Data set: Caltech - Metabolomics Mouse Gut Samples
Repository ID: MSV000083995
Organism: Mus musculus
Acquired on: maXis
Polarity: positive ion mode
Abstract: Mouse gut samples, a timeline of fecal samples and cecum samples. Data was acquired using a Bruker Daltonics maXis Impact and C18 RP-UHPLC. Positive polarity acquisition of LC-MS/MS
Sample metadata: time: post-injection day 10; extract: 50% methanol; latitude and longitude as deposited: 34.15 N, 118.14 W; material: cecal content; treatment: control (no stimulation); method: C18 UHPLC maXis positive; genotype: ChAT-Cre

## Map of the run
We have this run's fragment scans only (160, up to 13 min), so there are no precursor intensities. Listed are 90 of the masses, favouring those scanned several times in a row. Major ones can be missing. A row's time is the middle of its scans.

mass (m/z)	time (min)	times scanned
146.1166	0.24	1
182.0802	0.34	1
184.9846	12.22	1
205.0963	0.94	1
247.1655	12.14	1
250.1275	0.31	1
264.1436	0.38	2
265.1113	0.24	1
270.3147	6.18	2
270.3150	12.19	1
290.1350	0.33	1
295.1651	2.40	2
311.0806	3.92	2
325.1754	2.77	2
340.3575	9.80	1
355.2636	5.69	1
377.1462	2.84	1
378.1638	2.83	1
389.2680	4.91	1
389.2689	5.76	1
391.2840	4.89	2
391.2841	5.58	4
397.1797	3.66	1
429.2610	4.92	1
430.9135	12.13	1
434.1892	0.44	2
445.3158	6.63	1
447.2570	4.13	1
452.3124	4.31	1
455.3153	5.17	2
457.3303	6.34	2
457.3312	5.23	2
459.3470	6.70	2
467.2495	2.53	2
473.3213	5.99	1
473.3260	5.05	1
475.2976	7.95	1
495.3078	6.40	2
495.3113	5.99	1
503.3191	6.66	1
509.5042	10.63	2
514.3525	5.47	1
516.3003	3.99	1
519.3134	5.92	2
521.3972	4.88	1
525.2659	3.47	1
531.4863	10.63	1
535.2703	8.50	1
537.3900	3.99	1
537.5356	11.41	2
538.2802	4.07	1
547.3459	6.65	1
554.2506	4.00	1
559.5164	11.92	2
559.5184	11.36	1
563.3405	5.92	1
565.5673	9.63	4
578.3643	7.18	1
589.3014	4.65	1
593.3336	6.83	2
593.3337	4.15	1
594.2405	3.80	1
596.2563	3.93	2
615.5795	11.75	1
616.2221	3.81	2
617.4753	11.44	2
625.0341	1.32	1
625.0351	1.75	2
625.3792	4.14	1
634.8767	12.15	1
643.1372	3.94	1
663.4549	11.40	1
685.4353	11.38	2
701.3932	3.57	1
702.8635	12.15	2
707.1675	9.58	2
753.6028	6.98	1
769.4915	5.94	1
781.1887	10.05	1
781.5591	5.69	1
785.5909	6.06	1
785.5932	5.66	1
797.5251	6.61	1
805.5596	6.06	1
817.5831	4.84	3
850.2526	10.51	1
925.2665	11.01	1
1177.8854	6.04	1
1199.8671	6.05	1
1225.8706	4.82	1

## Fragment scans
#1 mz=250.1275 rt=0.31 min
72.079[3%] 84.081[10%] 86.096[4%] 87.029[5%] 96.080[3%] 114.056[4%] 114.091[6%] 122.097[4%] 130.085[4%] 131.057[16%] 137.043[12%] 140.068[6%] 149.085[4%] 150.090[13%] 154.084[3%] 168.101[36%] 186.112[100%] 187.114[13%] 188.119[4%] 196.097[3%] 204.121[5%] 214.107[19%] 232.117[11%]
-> Likely formula C10H19NO6 ([M+H]+, ion C10H20NO6+).
Assigned peaks: 232.117: C10H18NO5+ loss of H2O; 214.107: C10H16NO4+ loss of 2 H2O; 204.121: C9H18NO4+ loss of CH2O2; 186.112: C9H16NO3+ loss of CH2O2 + H2O; 168.101: C9H14NO2+; 150.090: C9H12NO+; 137.043: C4H9O5+; 114.091: C6H12NO+; 84.081: C5H10N+
Possible structures for C10H19NO6 [M+H]+ (probability): 30% CC(C)C(NCC(=O)C(O)C(O)CO)C(=O)O; 8% O=C(O)CCCCNCC1(O)OCC(O)C1O; 62% something else

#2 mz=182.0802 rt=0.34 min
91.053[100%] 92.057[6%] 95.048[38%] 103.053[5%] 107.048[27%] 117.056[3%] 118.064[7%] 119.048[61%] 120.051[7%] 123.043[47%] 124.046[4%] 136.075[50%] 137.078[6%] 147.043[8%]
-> C9H11NO3, seen as [M+H]+. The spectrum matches Tyrosine, NC(Cc1ccc(O)cc1)C(=O)O (MSI level 2).
Assigned peaks: 147.043: C9H7O2+ loss of H2O + NH3; 136.075: C8H10NO+ tyrosine immonium; 123.043: C7H7O2+ loss of C2H5NO; 119.048: C8H7O+ loss of CH5NO2; 118.064: C8H8N+ loss of CH2O2 + H2O; 107.048: C7H7O+ hydroxybenzyl; 103.053: C8H7+ loss of CH5NO3; 95.048: C6H7O+ (*c1ccc(O)cc1); 91.053: C7H7+ benzyl/tropylium

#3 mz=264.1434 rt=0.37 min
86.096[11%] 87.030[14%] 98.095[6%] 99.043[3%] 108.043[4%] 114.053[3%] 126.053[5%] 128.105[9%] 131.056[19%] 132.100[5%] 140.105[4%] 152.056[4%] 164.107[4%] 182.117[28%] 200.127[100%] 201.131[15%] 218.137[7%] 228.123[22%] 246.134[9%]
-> Likely formula C11H21NO6 ([M+H]+, ion C11H22NO6+).
Assigned peaks: 218.137: C10H20NO4+ loss of CH2O2; 200.127: C10H18NO3+ loss of CH2O2 + H2O; 182.117: C10H16NO2+; 132.100: C6H14NO2+; 108.043: C6H6NO+; 86.096: C5H12N+
Possible structures for C11H21NO6 [M+H]+ (probability): 19% CC(C)CC(NCC(=O)C(O)C(O)CO)C(=O)O; 16% CC(C)CC(NCC1(O)OCC(O)C1O)C(=O)O (in silico); 65% something else

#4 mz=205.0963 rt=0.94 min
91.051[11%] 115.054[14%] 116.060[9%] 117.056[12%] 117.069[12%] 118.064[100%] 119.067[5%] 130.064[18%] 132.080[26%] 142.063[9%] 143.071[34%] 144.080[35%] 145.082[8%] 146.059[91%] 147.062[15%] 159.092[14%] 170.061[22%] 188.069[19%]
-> Putatively Tryptophan (C11H12N2O2, [M+H]+): NC(Cc1c[nH]c2ccccc12)C(=O)O.
Assigned peaks: 188.069: C11H10NO2+ loss of NH3; 146.059: C9H8NO+ loss of C2H5NO; 144.080: C10H10N+ loss of CH3NO2; 143.071: C10H9N+•; 132.080: C9H10N+ (*Cc1c[nH]c2ccccc12); 130.064: C9H8N+ indolylmethyl (quinolinium); 118.064: C8H8N+ (*c1c[nH]c2ccccc12); 117.069: C9H9+ loss of C2H4N2O2; 117.056: C8H7N+•; 115.054: C9H7+ loss of C2H6N2O2

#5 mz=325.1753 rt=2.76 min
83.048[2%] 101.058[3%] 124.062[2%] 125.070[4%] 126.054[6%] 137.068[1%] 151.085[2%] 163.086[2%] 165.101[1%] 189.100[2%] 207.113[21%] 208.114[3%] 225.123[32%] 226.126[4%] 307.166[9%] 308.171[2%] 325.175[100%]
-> Likely formula C16H24N2O5 ([M+H]+, ion C16H25N2O5+). This scan alone may not settle the call.
Assigned peaks: 325.175: C16H25N2O5+ precursor; 225.123: C11H17N2O3+; 189.100: C11H13N2O+; 163.086: C9H11N2O+; 151.085: C8H11N2O+; 126.054: C6H8NO2+; 125.070: C6H9N2O+; 83.048: C5H7O+
Possible structures for C16H24N2O5 [M+H]+ (probability): 9% Z-DAP(BOC)-OL, CC(C)(C)OC(=O)NCC(CO)NC(=O)OCc1ccccc1; 6% CC(C)(C)OC(=O)NC(CO)CNC(=O)OCc1ccccc1; 85% something else

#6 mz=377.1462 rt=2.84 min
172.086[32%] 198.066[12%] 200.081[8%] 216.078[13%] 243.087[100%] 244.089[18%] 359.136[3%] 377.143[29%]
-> Neutral formula C17H20N4O6 ([M+H]+); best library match Riboflavin, SMILES Cc1cc2nc3c(=O)[nH]c(=O)nc-3n(CC(O)C(O)C(O)CO)c2cc1C.
Assigned peaks: 377.143: C17H21N4O6+ precursor; 243.087: C14H13NO3+•; 200.081: C11H10N3O+; 198.066: C11H8N3O+; 172.086: C10H10N3+

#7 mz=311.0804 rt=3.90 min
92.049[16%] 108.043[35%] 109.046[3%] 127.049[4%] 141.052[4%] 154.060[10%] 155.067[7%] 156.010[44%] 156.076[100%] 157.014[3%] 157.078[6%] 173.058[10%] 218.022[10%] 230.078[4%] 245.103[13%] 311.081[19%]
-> [M+H]+ of C12H14N4O4S, probably Sulfadimethoxine, COc1cc(NS(=O)(=O)c2ccc(N)cc2)nc(OC)n1.
Assigned peaks: 311.081: C12H15N4O4S+ precursor; 218.022: C6H8N3O4S+ (*S(=O)(=O)Nc1cc(OC)nc(OC)n1); 156.076: C6H10N3O2+ (*Nc1cc(OC)nc(OC)n1); 156.010: C6H6NO2S+ (*S(=O)(=O)c1ccc(N)cc1); 154.060: C6H8N3O2+ (*Nc1cc(OC)nc(OC)n1); 108.043: C6H6NO+; 92.049: C6H6N+ (*c1ccc(N)cc1)
Possible structures for C12H14N4O4S [M+H]+ (probability): 79% Sulfadimethoxine, COc1cc(NS(=O)(=O)c2ccc(N)cc2)nc(OC)n1; 9% sulphamoprine, COc1cc(OC)nc(NS(=O)(=O)c2ccc(N)cc2)n1; 5% Sulfadoxine, COc1ncnc(NS(=O)(=O)c2ccc(N)cc2)c1OC; 7% something else

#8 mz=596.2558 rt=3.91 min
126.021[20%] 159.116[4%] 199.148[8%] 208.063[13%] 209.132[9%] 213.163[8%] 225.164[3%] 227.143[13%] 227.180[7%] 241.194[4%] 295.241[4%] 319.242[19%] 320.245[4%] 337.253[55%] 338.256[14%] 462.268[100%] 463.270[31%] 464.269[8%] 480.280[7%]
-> [M+H]+ of C26H45NO10S2; a weak lead is 3-Sulfocholyltaurine, CC(CCC(=O)NCCS(=O)(=O)O)C1CCC2C3C(O)CC4CC(OS(=O)(=O)O)CCC4(C)C3CC(O)C12C or something close to it. Likely class: Steroids and steroid derivatives.
Assigned peaks: 480.280: C23H46NO5S2+; 337.253: C21H37OS+; 319.242: C21H35S+; 227.143: C16H19O+; 209.132: C16H17+; 208.063: C7H14NO4S+; 159.116: C12H15+; 126.021: C2H8NO3S+
Possible structures for C26H45NO10S2 [M+H]+ (probability): 40% 3-Sulfocholyltaurine, CC(CCC(=O)NCCS(=O)(=O)O)C1CCC2C3C(O)CC4CC(OS(=O)(=O)O)CCC4(C)C3CC(O)C12C; 13% CC(CCC(=O)NCCS(=O)(=O)O)C1CCC2C3C(OS(=O)(=O)O)CC4CC(O)CCC4(C)C3CC(O)C12C; 6% CC(CCC(=O)NCCS(=O)(=O)O)C1CCC2C3C(OS(=O)(=O)O)C(O)C4CC(O)CCC4(C)C3CCC12C; 41% something else

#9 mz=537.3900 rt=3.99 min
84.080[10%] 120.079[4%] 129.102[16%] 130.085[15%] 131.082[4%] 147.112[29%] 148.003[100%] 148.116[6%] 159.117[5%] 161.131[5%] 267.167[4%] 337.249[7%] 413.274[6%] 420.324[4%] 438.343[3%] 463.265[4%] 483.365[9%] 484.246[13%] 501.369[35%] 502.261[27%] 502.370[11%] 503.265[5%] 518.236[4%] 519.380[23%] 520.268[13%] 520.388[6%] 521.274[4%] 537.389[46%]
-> Likely formula C30H52N2O6 ([M+H]+, ion C30H53N2O6+).

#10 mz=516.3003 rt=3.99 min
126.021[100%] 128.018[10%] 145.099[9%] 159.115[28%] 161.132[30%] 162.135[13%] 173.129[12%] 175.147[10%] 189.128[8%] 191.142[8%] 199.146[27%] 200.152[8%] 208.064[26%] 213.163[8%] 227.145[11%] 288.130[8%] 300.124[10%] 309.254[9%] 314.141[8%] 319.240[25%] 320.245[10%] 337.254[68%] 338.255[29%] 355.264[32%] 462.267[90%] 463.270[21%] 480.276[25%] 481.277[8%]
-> Likely formula C26H45NO7S ([M+H]+, ion C26H46NO7S+).
Assigned peaks: 480.276: C26H42NO5S+ loss of 2 H2O; 355.264: C21H39O2S+; 337.254: C21H37OS+; 319.240: C24H31+; 314.141: C15H24NO4S+; 300.124: C14H22NO4S+; 227.145: C13H23OS+; 213.163: C16H21+; 199.146: C15H19+; 191.142: C13H19O+; 175.147: C13H19+; 161.132: C12H17+; 159.115: C12H15+; 128.018: CH6NO6+; 126.021: C2H8NO3S+

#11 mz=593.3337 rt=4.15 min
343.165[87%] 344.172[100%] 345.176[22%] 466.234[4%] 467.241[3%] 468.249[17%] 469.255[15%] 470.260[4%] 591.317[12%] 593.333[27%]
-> Likely formula C33H44N4O6 ([M+H]+, ion C33H45N4O6+).
Assigned peaks: 593.333: C33H45N4O6+ precursor; 469.255: C28H37O6+; 468.249: C31H34NO3+; 344.172: C22H22N3O+
Possible structures for C33H44N4O6 [M+H]+ (probability): 12% CCC1=C(C)C(=O)NC1CC1=NC(=Cc2[nH]c(CC3NC(=O)C(CC)C3C)c(C)c2CCC(=O)O)C(CCC(=O)O)=C1C (in silico); 4% CCC=C(C)C(Cc1[nH]c(C=C2N=C(CC3NC(=O)C(C)=C3CC)C(C)=C2CCC(=O)O)c(CCC(=O)O)c1C)NC=O; 84% something else

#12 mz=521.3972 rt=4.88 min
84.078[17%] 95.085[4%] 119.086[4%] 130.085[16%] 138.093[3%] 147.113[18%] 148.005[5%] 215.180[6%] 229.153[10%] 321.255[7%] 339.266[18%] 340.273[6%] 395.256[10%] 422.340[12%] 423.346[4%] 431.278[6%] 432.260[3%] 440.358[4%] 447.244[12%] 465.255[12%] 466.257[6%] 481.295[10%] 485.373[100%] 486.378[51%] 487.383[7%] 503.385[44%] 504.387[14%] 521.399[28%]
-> [M+H]+ of C30H52N2O5; a weak lead is Lys-DCA, CC(CCC(=O)NC(CCCCN)C(=O)O)C1CCC2C3CCC4CC(O)CCC4(C)C3CC(O)C12C or something close to it. The call may need more than this one scan.
Assigned peaks: 486.378: C30H50N2O3+•; 485.373: C30H49N2O3+ loss of 2 H2O; 422.340: C29H44NO+; 229.153: C11H21N2O3+; 147.113: C6H15N2O2+; 130.085: C6H12NO2+; 119.086: C9H11+; 95.085: C7H11+

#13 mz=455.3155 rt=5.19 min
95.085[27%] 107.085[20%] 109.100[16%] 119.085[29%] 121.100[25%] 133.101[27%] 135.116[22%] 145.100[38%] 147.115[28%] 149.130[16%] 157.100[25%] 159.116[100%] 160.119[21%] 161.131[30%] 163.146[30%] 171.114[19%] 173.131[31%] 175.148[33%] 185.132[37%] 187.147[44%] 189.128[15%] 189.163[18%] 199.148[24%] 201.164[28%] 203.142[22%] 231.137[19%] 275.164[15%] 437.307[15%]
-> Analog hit: Machaerogenin | CC1(CO)CC2C3=CCC4C5(C)CCC(O)C(C)(C)C5CCC4(C)C3(C)CCC23CC1OC3=O | [M+H]+ | delta -16.0313 | -CH4. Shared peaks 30, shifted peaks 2. Ion C29H43O4+, neutral C29H42O4. Treat the relationship as a lead only.
Assigned peaks: 199.148: C15H19+; 189.163: C14H21+; 187.147: C14H19+; 185.132: C14H17+; 175.148: C13H19+; 173.131: C13H17+; 161.131: C12H17+; 159.116: C12H15+; 157.100: C12H13+; 147.115: C11H15+; 145.100: C11H13+; 135.116: C10H15+; 133.101: C10H13+; 121.100: C9H13+; 119.085: C9H11+; 109.100: C8H13+; 107.085: C8H11+; 95.085: C7H11+

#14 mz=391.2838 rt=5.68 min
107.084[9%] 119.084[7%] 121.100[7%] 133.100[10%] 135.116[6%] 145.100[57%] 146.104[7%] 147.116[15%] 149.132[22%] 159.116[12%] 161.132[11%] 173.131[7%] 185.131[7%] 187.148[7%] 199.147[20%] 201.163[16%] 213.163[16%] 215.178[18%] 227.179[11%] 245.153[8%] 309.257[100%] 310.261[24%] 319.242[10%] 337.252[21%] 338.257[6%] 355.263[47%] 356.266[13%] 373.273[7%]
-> 12-Ketolithocholic acid, C24H38O4, [M+H]+, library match (level 2). SMILES CC(CCC(=O)O)C1CCC2C3CCC4CC(O)CCC4(C)C3CC(=O)C12C.
Assigned peaks: 373.273: C24H37O3+ loss of H2O; 309.257: C23H33+; 245.153: C16H21O2+; 227.179: C17H23+; 215.178: C16H23+; 213.163: C16H21+; 201.163: C15H21+; 199.147: C15H19+; 185.131: C14H17+; 173.131: C13H17+; 161.132: C12H17+; 159.116: C12H15+; 149.132: C11H17+; 147.116: C11H15+; 145.100: C11H13+; 135.116: C10H15+; 133.100: C10H13+; 121.100: C9H13+; 119.084: C9H11+; 107.084: C8H11+

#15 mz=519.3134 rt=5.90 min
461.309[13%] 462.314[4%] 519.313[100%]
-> [M+Na]+ of C24H48O10; best candidate, uncertain: CCCCCCCCOCCOCCOCCOCCOCCOCCOCCOCC(=O)O. Likely class: Carboxylic acids and derivatives.
Assigned peaks: 519.313: C24H48NaO10+ precursor; 461.309: C24H45O8+
Possible structures for C24H48O10 [M+Na]+ (probability): 60% CCCCCCCCOCCOCCOCCOCCOCCOCCOCCOCC(=O)O; 40% something else

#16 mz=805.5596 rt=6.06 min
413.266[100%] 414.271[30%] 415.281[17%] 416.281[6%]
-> [M+Na]+ of C48H78O8; a weak lead is CC(CCC(=O)O)C1CCC2C3C(O)CC4CC(OC(=O)CCC(C)C5CCC6C7C(O)CC8CC(O)CCC8(C)C7CC(O)C56C)CCC4(C)C3CCC12C or something close to it. Another ion of the same compound would help confirm this.
Assigned peaks: 415.281: C26H39O4+; 413.266: C26H37O4+

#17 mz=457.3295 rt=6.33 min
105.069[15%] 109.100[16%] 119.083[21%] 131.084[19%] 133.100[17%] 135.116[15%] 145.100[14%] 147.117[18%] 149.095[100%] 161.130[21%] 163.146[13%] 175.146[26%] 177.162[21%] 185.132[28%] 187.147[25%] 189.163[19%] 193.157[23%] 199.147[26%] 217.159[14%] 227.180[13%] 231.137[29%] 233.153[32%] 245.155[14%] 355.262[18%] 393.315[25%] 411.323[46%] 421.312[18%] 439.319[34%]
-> Likely formula C29H44O4 ([M+H]+, ion C29H45O4+).
Assigned peaks: 439.319: C29H43O3+ loss of H2O; 411.323: C28H43O2+ loss of CH2O2; 355.262: C24H35O2+; 231.137: C15H19O2+; 199.147: C15H19+; 193.157: C13H21O+; 189.163: C14H21+; 187.147: C14H19+; 185.132: C14H17+; 175.146: C13H19+; 163.146: C12H19+; 149.095: C10H13O+; 147.117: C11H15+; 145.100: C11H13+; 135.116: C10H15+; 133.100: C10H13+; 131.084: C10H11+; 109.100: C8H13+; 105.069: C8H9+
Possible structures for C29H44O4 [M+H]+ (probability): 11% 30-Norhederagenin, C=C1CCC2(C(=O)O)CCC3(C)C(=CCC4C5(C)CCC(O)C(C)(CO)C5CCC43C)C2C1; 4% CC(C)=CCCC1=C2C(CC3(C)C2CC(O)C2C4(C)CCC(O)C(C)C4CCC23C)OC1=O; 85% something else

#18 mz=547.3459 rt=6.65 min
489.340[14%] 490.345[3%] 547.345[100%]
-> Likely formula C26H52O10 ([M+Na]+, ion C26H52NaO10+).
Assigned peaks: 547.345: C26H52NaO10+ precursor; 489.340: C26H49O8+
Possible structures for C26H52O10 [M+Na]+ (probability): 46% CCCCCCCCCCOCCOCCOCCOCCOCCOCCOCCOCC(=O)O; 54% something else

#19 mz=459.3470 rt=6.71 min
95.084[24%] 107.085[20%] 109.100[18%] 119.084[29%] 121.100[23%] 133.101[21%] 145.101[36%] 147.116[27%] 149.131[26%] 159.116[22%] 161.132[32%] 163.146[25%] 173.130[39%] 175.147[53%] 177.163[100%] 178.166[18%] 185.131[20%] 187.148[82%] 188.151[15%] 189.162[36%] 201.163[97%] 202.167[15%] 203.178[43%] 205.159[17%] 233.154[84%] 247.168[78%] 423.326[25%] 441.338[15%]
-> Likely formula C29H46O4 ([M+H]+, ion C29H47O4+). Likely class: Prenol lipids.
Assigned peaks: 247.168: C16H23O2+; 203.178: C15H23+; 201.163: C15H21+; 189.162: C14H21+; 187.148: C14H19+; 185.131: C14H17+; 177.163: C13H21+; 175.147: C13H19+; 173.130: C13H17+; 163.146: C12H19+; 161.132: C12H17+; 159.116: C12H15+; 149.131: C11H17+; 147.116: C11H15+; 145.101: C11H13+; 133.101: C10H13+; 121.100: C9H13+; 119.084: C9H11+; 109.100: C8H13+; 107.085: C8H11+; 95.084: C7H11+

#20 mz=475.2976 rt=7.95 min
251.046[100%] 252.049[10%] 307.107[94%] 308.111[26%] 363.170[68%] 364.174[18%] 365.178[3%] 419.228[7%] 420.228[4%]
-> Likely formula C28H43O4P ([M+H]+, ion C28H44O4P+).
Assigned peaks: 363.170: C20H28O4P+; 307.107: C16H20O4P+

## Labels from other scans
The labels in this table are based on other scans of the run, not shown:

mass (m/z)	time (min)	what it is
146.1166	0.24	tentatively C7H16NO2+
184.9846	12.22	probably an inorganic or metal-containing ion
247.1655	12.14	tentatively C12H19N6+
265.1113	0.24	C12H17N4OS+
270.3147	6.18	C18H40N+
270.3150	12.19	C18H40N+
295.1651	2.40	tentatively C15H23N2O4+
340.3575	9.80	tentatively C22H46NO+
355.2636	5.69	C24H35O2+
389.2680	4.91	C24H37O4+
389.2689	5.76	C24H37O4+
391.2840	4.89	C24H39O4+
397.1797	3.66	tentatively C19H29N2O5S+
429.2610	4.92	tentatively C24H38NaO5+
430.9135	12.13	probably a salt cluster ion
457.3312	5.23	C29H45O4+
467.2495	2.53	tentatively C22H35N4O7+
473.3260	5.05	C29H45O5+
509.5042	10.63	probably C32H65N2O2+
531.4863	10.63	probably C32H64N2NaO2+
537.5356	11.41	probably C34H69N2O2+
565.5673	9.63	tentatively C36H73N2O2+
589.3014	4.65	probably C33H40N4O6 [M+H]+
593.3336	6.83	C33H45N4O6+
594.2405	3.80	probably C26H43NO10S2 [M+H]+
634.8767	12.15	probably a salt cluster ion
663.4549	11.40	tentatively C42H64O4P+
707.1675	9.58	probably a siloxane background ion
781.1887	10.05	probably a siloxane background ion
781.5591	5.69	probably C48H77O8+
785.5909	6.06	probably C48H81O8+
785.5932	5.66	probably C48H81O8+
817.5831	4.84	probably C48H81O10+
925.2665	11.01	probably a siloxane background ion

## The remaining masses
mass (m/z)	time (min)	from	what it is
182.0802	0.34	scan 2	putatively Tyrosine, C9H11NO3 [M+H]+
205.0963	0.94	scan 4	putatively Tryptophan, C11H12N2O2 [M+H]+
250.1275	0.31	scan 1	probably C10H19NO6 [M+H]+
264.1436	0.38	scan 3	probably C11H21NO6 [M+H]+
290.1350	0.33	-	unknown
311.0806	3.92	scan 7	likely Sulfadimethoxine, C12H14N4O4S [M+H]+, often an added standard
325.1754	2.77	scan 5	probably C16H24N2O5 [M+H]+
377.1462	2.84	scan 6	putatively Riboflavin, C17H20N4O6 [M+H]+
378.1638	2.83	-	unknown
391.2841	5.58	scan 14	putatively 12-Ketolithocholic acid, C24H38O4 [M+H]+
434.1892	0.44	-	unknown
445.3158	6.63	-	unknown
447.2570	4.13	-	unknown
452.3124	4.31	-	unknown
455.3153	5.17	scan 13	probably C29H42O4 [M+H]+
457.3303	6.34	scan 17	probably C29H44O4 [M+H]+
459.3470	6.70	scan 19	probably C29H46O4 [M+H]+
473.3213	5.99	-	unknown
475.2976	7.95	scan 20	probably C28H43O4P [M+H]+
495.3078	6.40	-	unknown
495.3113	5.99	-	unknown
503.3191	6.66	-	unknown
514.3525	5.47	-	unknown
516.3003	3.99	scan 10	probably C26H45NO7S [M+H]+
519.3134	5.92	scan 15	tentatively CCCCCCCCOCCOCCOCCOCCOCCOCCOCCOCC(=O)O, C24H48O10 [M+Na]+, usually a lab contaminant
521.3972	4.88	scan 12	tentatively Lys-DCA or an isomer, C30H52N2O5 [M+H]+
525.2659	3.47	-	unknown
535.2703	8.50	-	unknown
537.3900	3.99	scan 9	probably C30H52N2O6 [M+H]+
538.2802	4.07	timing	probably [M+Na]+ of the molecule that gives 516.3003 (C26H45NO7S)
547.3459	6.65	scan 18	probably C26H52O10 [M+Na]+
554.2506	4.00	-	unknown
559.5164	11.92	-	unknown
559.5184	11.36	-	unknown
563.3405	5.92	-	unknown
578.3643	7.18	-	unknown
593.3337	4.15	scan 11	probably C33H44N4O6 [M+H]+
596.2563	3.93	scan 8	tentatively 3-Sulfocholyltaurine or an isomer, C26H45NO10S2 [M+H]+
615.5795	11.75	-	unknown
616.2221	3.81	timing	probably [M+Na]+ of the molecule that gives 594.2405 (C26H43NO10S2)
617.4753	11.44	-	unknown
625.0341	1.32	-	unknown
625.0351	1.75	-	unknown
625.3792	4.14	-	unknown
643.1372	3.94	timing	probably [2M+Na]+ of the molecule that gives 311.0806 (likely Sulfadimethoxine), often an added standard
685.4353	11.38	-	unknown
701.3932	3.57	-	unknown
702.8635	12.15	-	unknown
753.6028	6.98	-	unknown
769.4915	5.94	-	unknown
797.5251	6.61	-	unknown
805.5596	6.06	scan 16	tentatively CC(CCC(=O)O)C1CCC2C3C(O)CC4CC(OC(=O)CCC(C)C5CCC6C7C(O)CC8CC(O)CCC8(C)C7CC(O)C56C)CCC4(C)C3CCC12C or an isomer, C48H78O8 [M+Na]+
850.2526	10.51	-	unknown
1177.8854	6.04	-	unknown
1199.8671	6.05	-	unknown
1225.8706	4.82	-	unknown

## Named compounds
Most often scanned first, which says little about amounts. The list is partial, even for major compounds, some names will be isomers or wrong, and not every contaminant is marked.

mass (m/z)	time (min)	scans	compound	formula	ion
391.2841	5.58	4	putatively 12-Ketolithocholic acid	C24H38O4	[M+H]+
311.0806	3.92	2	likely Sulfadimethoxine, often an added standard	C12H14N4O4S	[M+H]+
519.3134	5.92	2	tentatively CCCCCCCCOCCOCCOCCOCCOCCOCCOCCOCC(=O)O, usually a lab contaminant	C24H48O10	[M+Na]+
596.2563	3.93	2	tentatively 3-Sulfocholyltaurine or an isomer	C26H45NO10S2	[M+H]+
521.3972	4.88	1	tentatively Lys-DCA or an isomer	C30H52N2O5	[M+H]+
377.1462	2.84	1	putatively Riboflavin	C17H20N4O6	[M+H]+
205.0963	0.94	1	putatively Tryptophan	C11H12N2O2	[M+H]+
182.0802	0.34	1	putatively Tyrosine	C9H11NO3	[M+H]+
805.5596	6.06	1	tentatively CC(CCC(=O)O)C1CCC2C3C(O)CC4CC(OC(=O)CCC(C)C5CCC6C7C(O)CC8CC(O)CCC8(C)C7CC(O)C56C)CCC4(C)C3CCC12C or an isomer	C48H78O8	[M+Na]+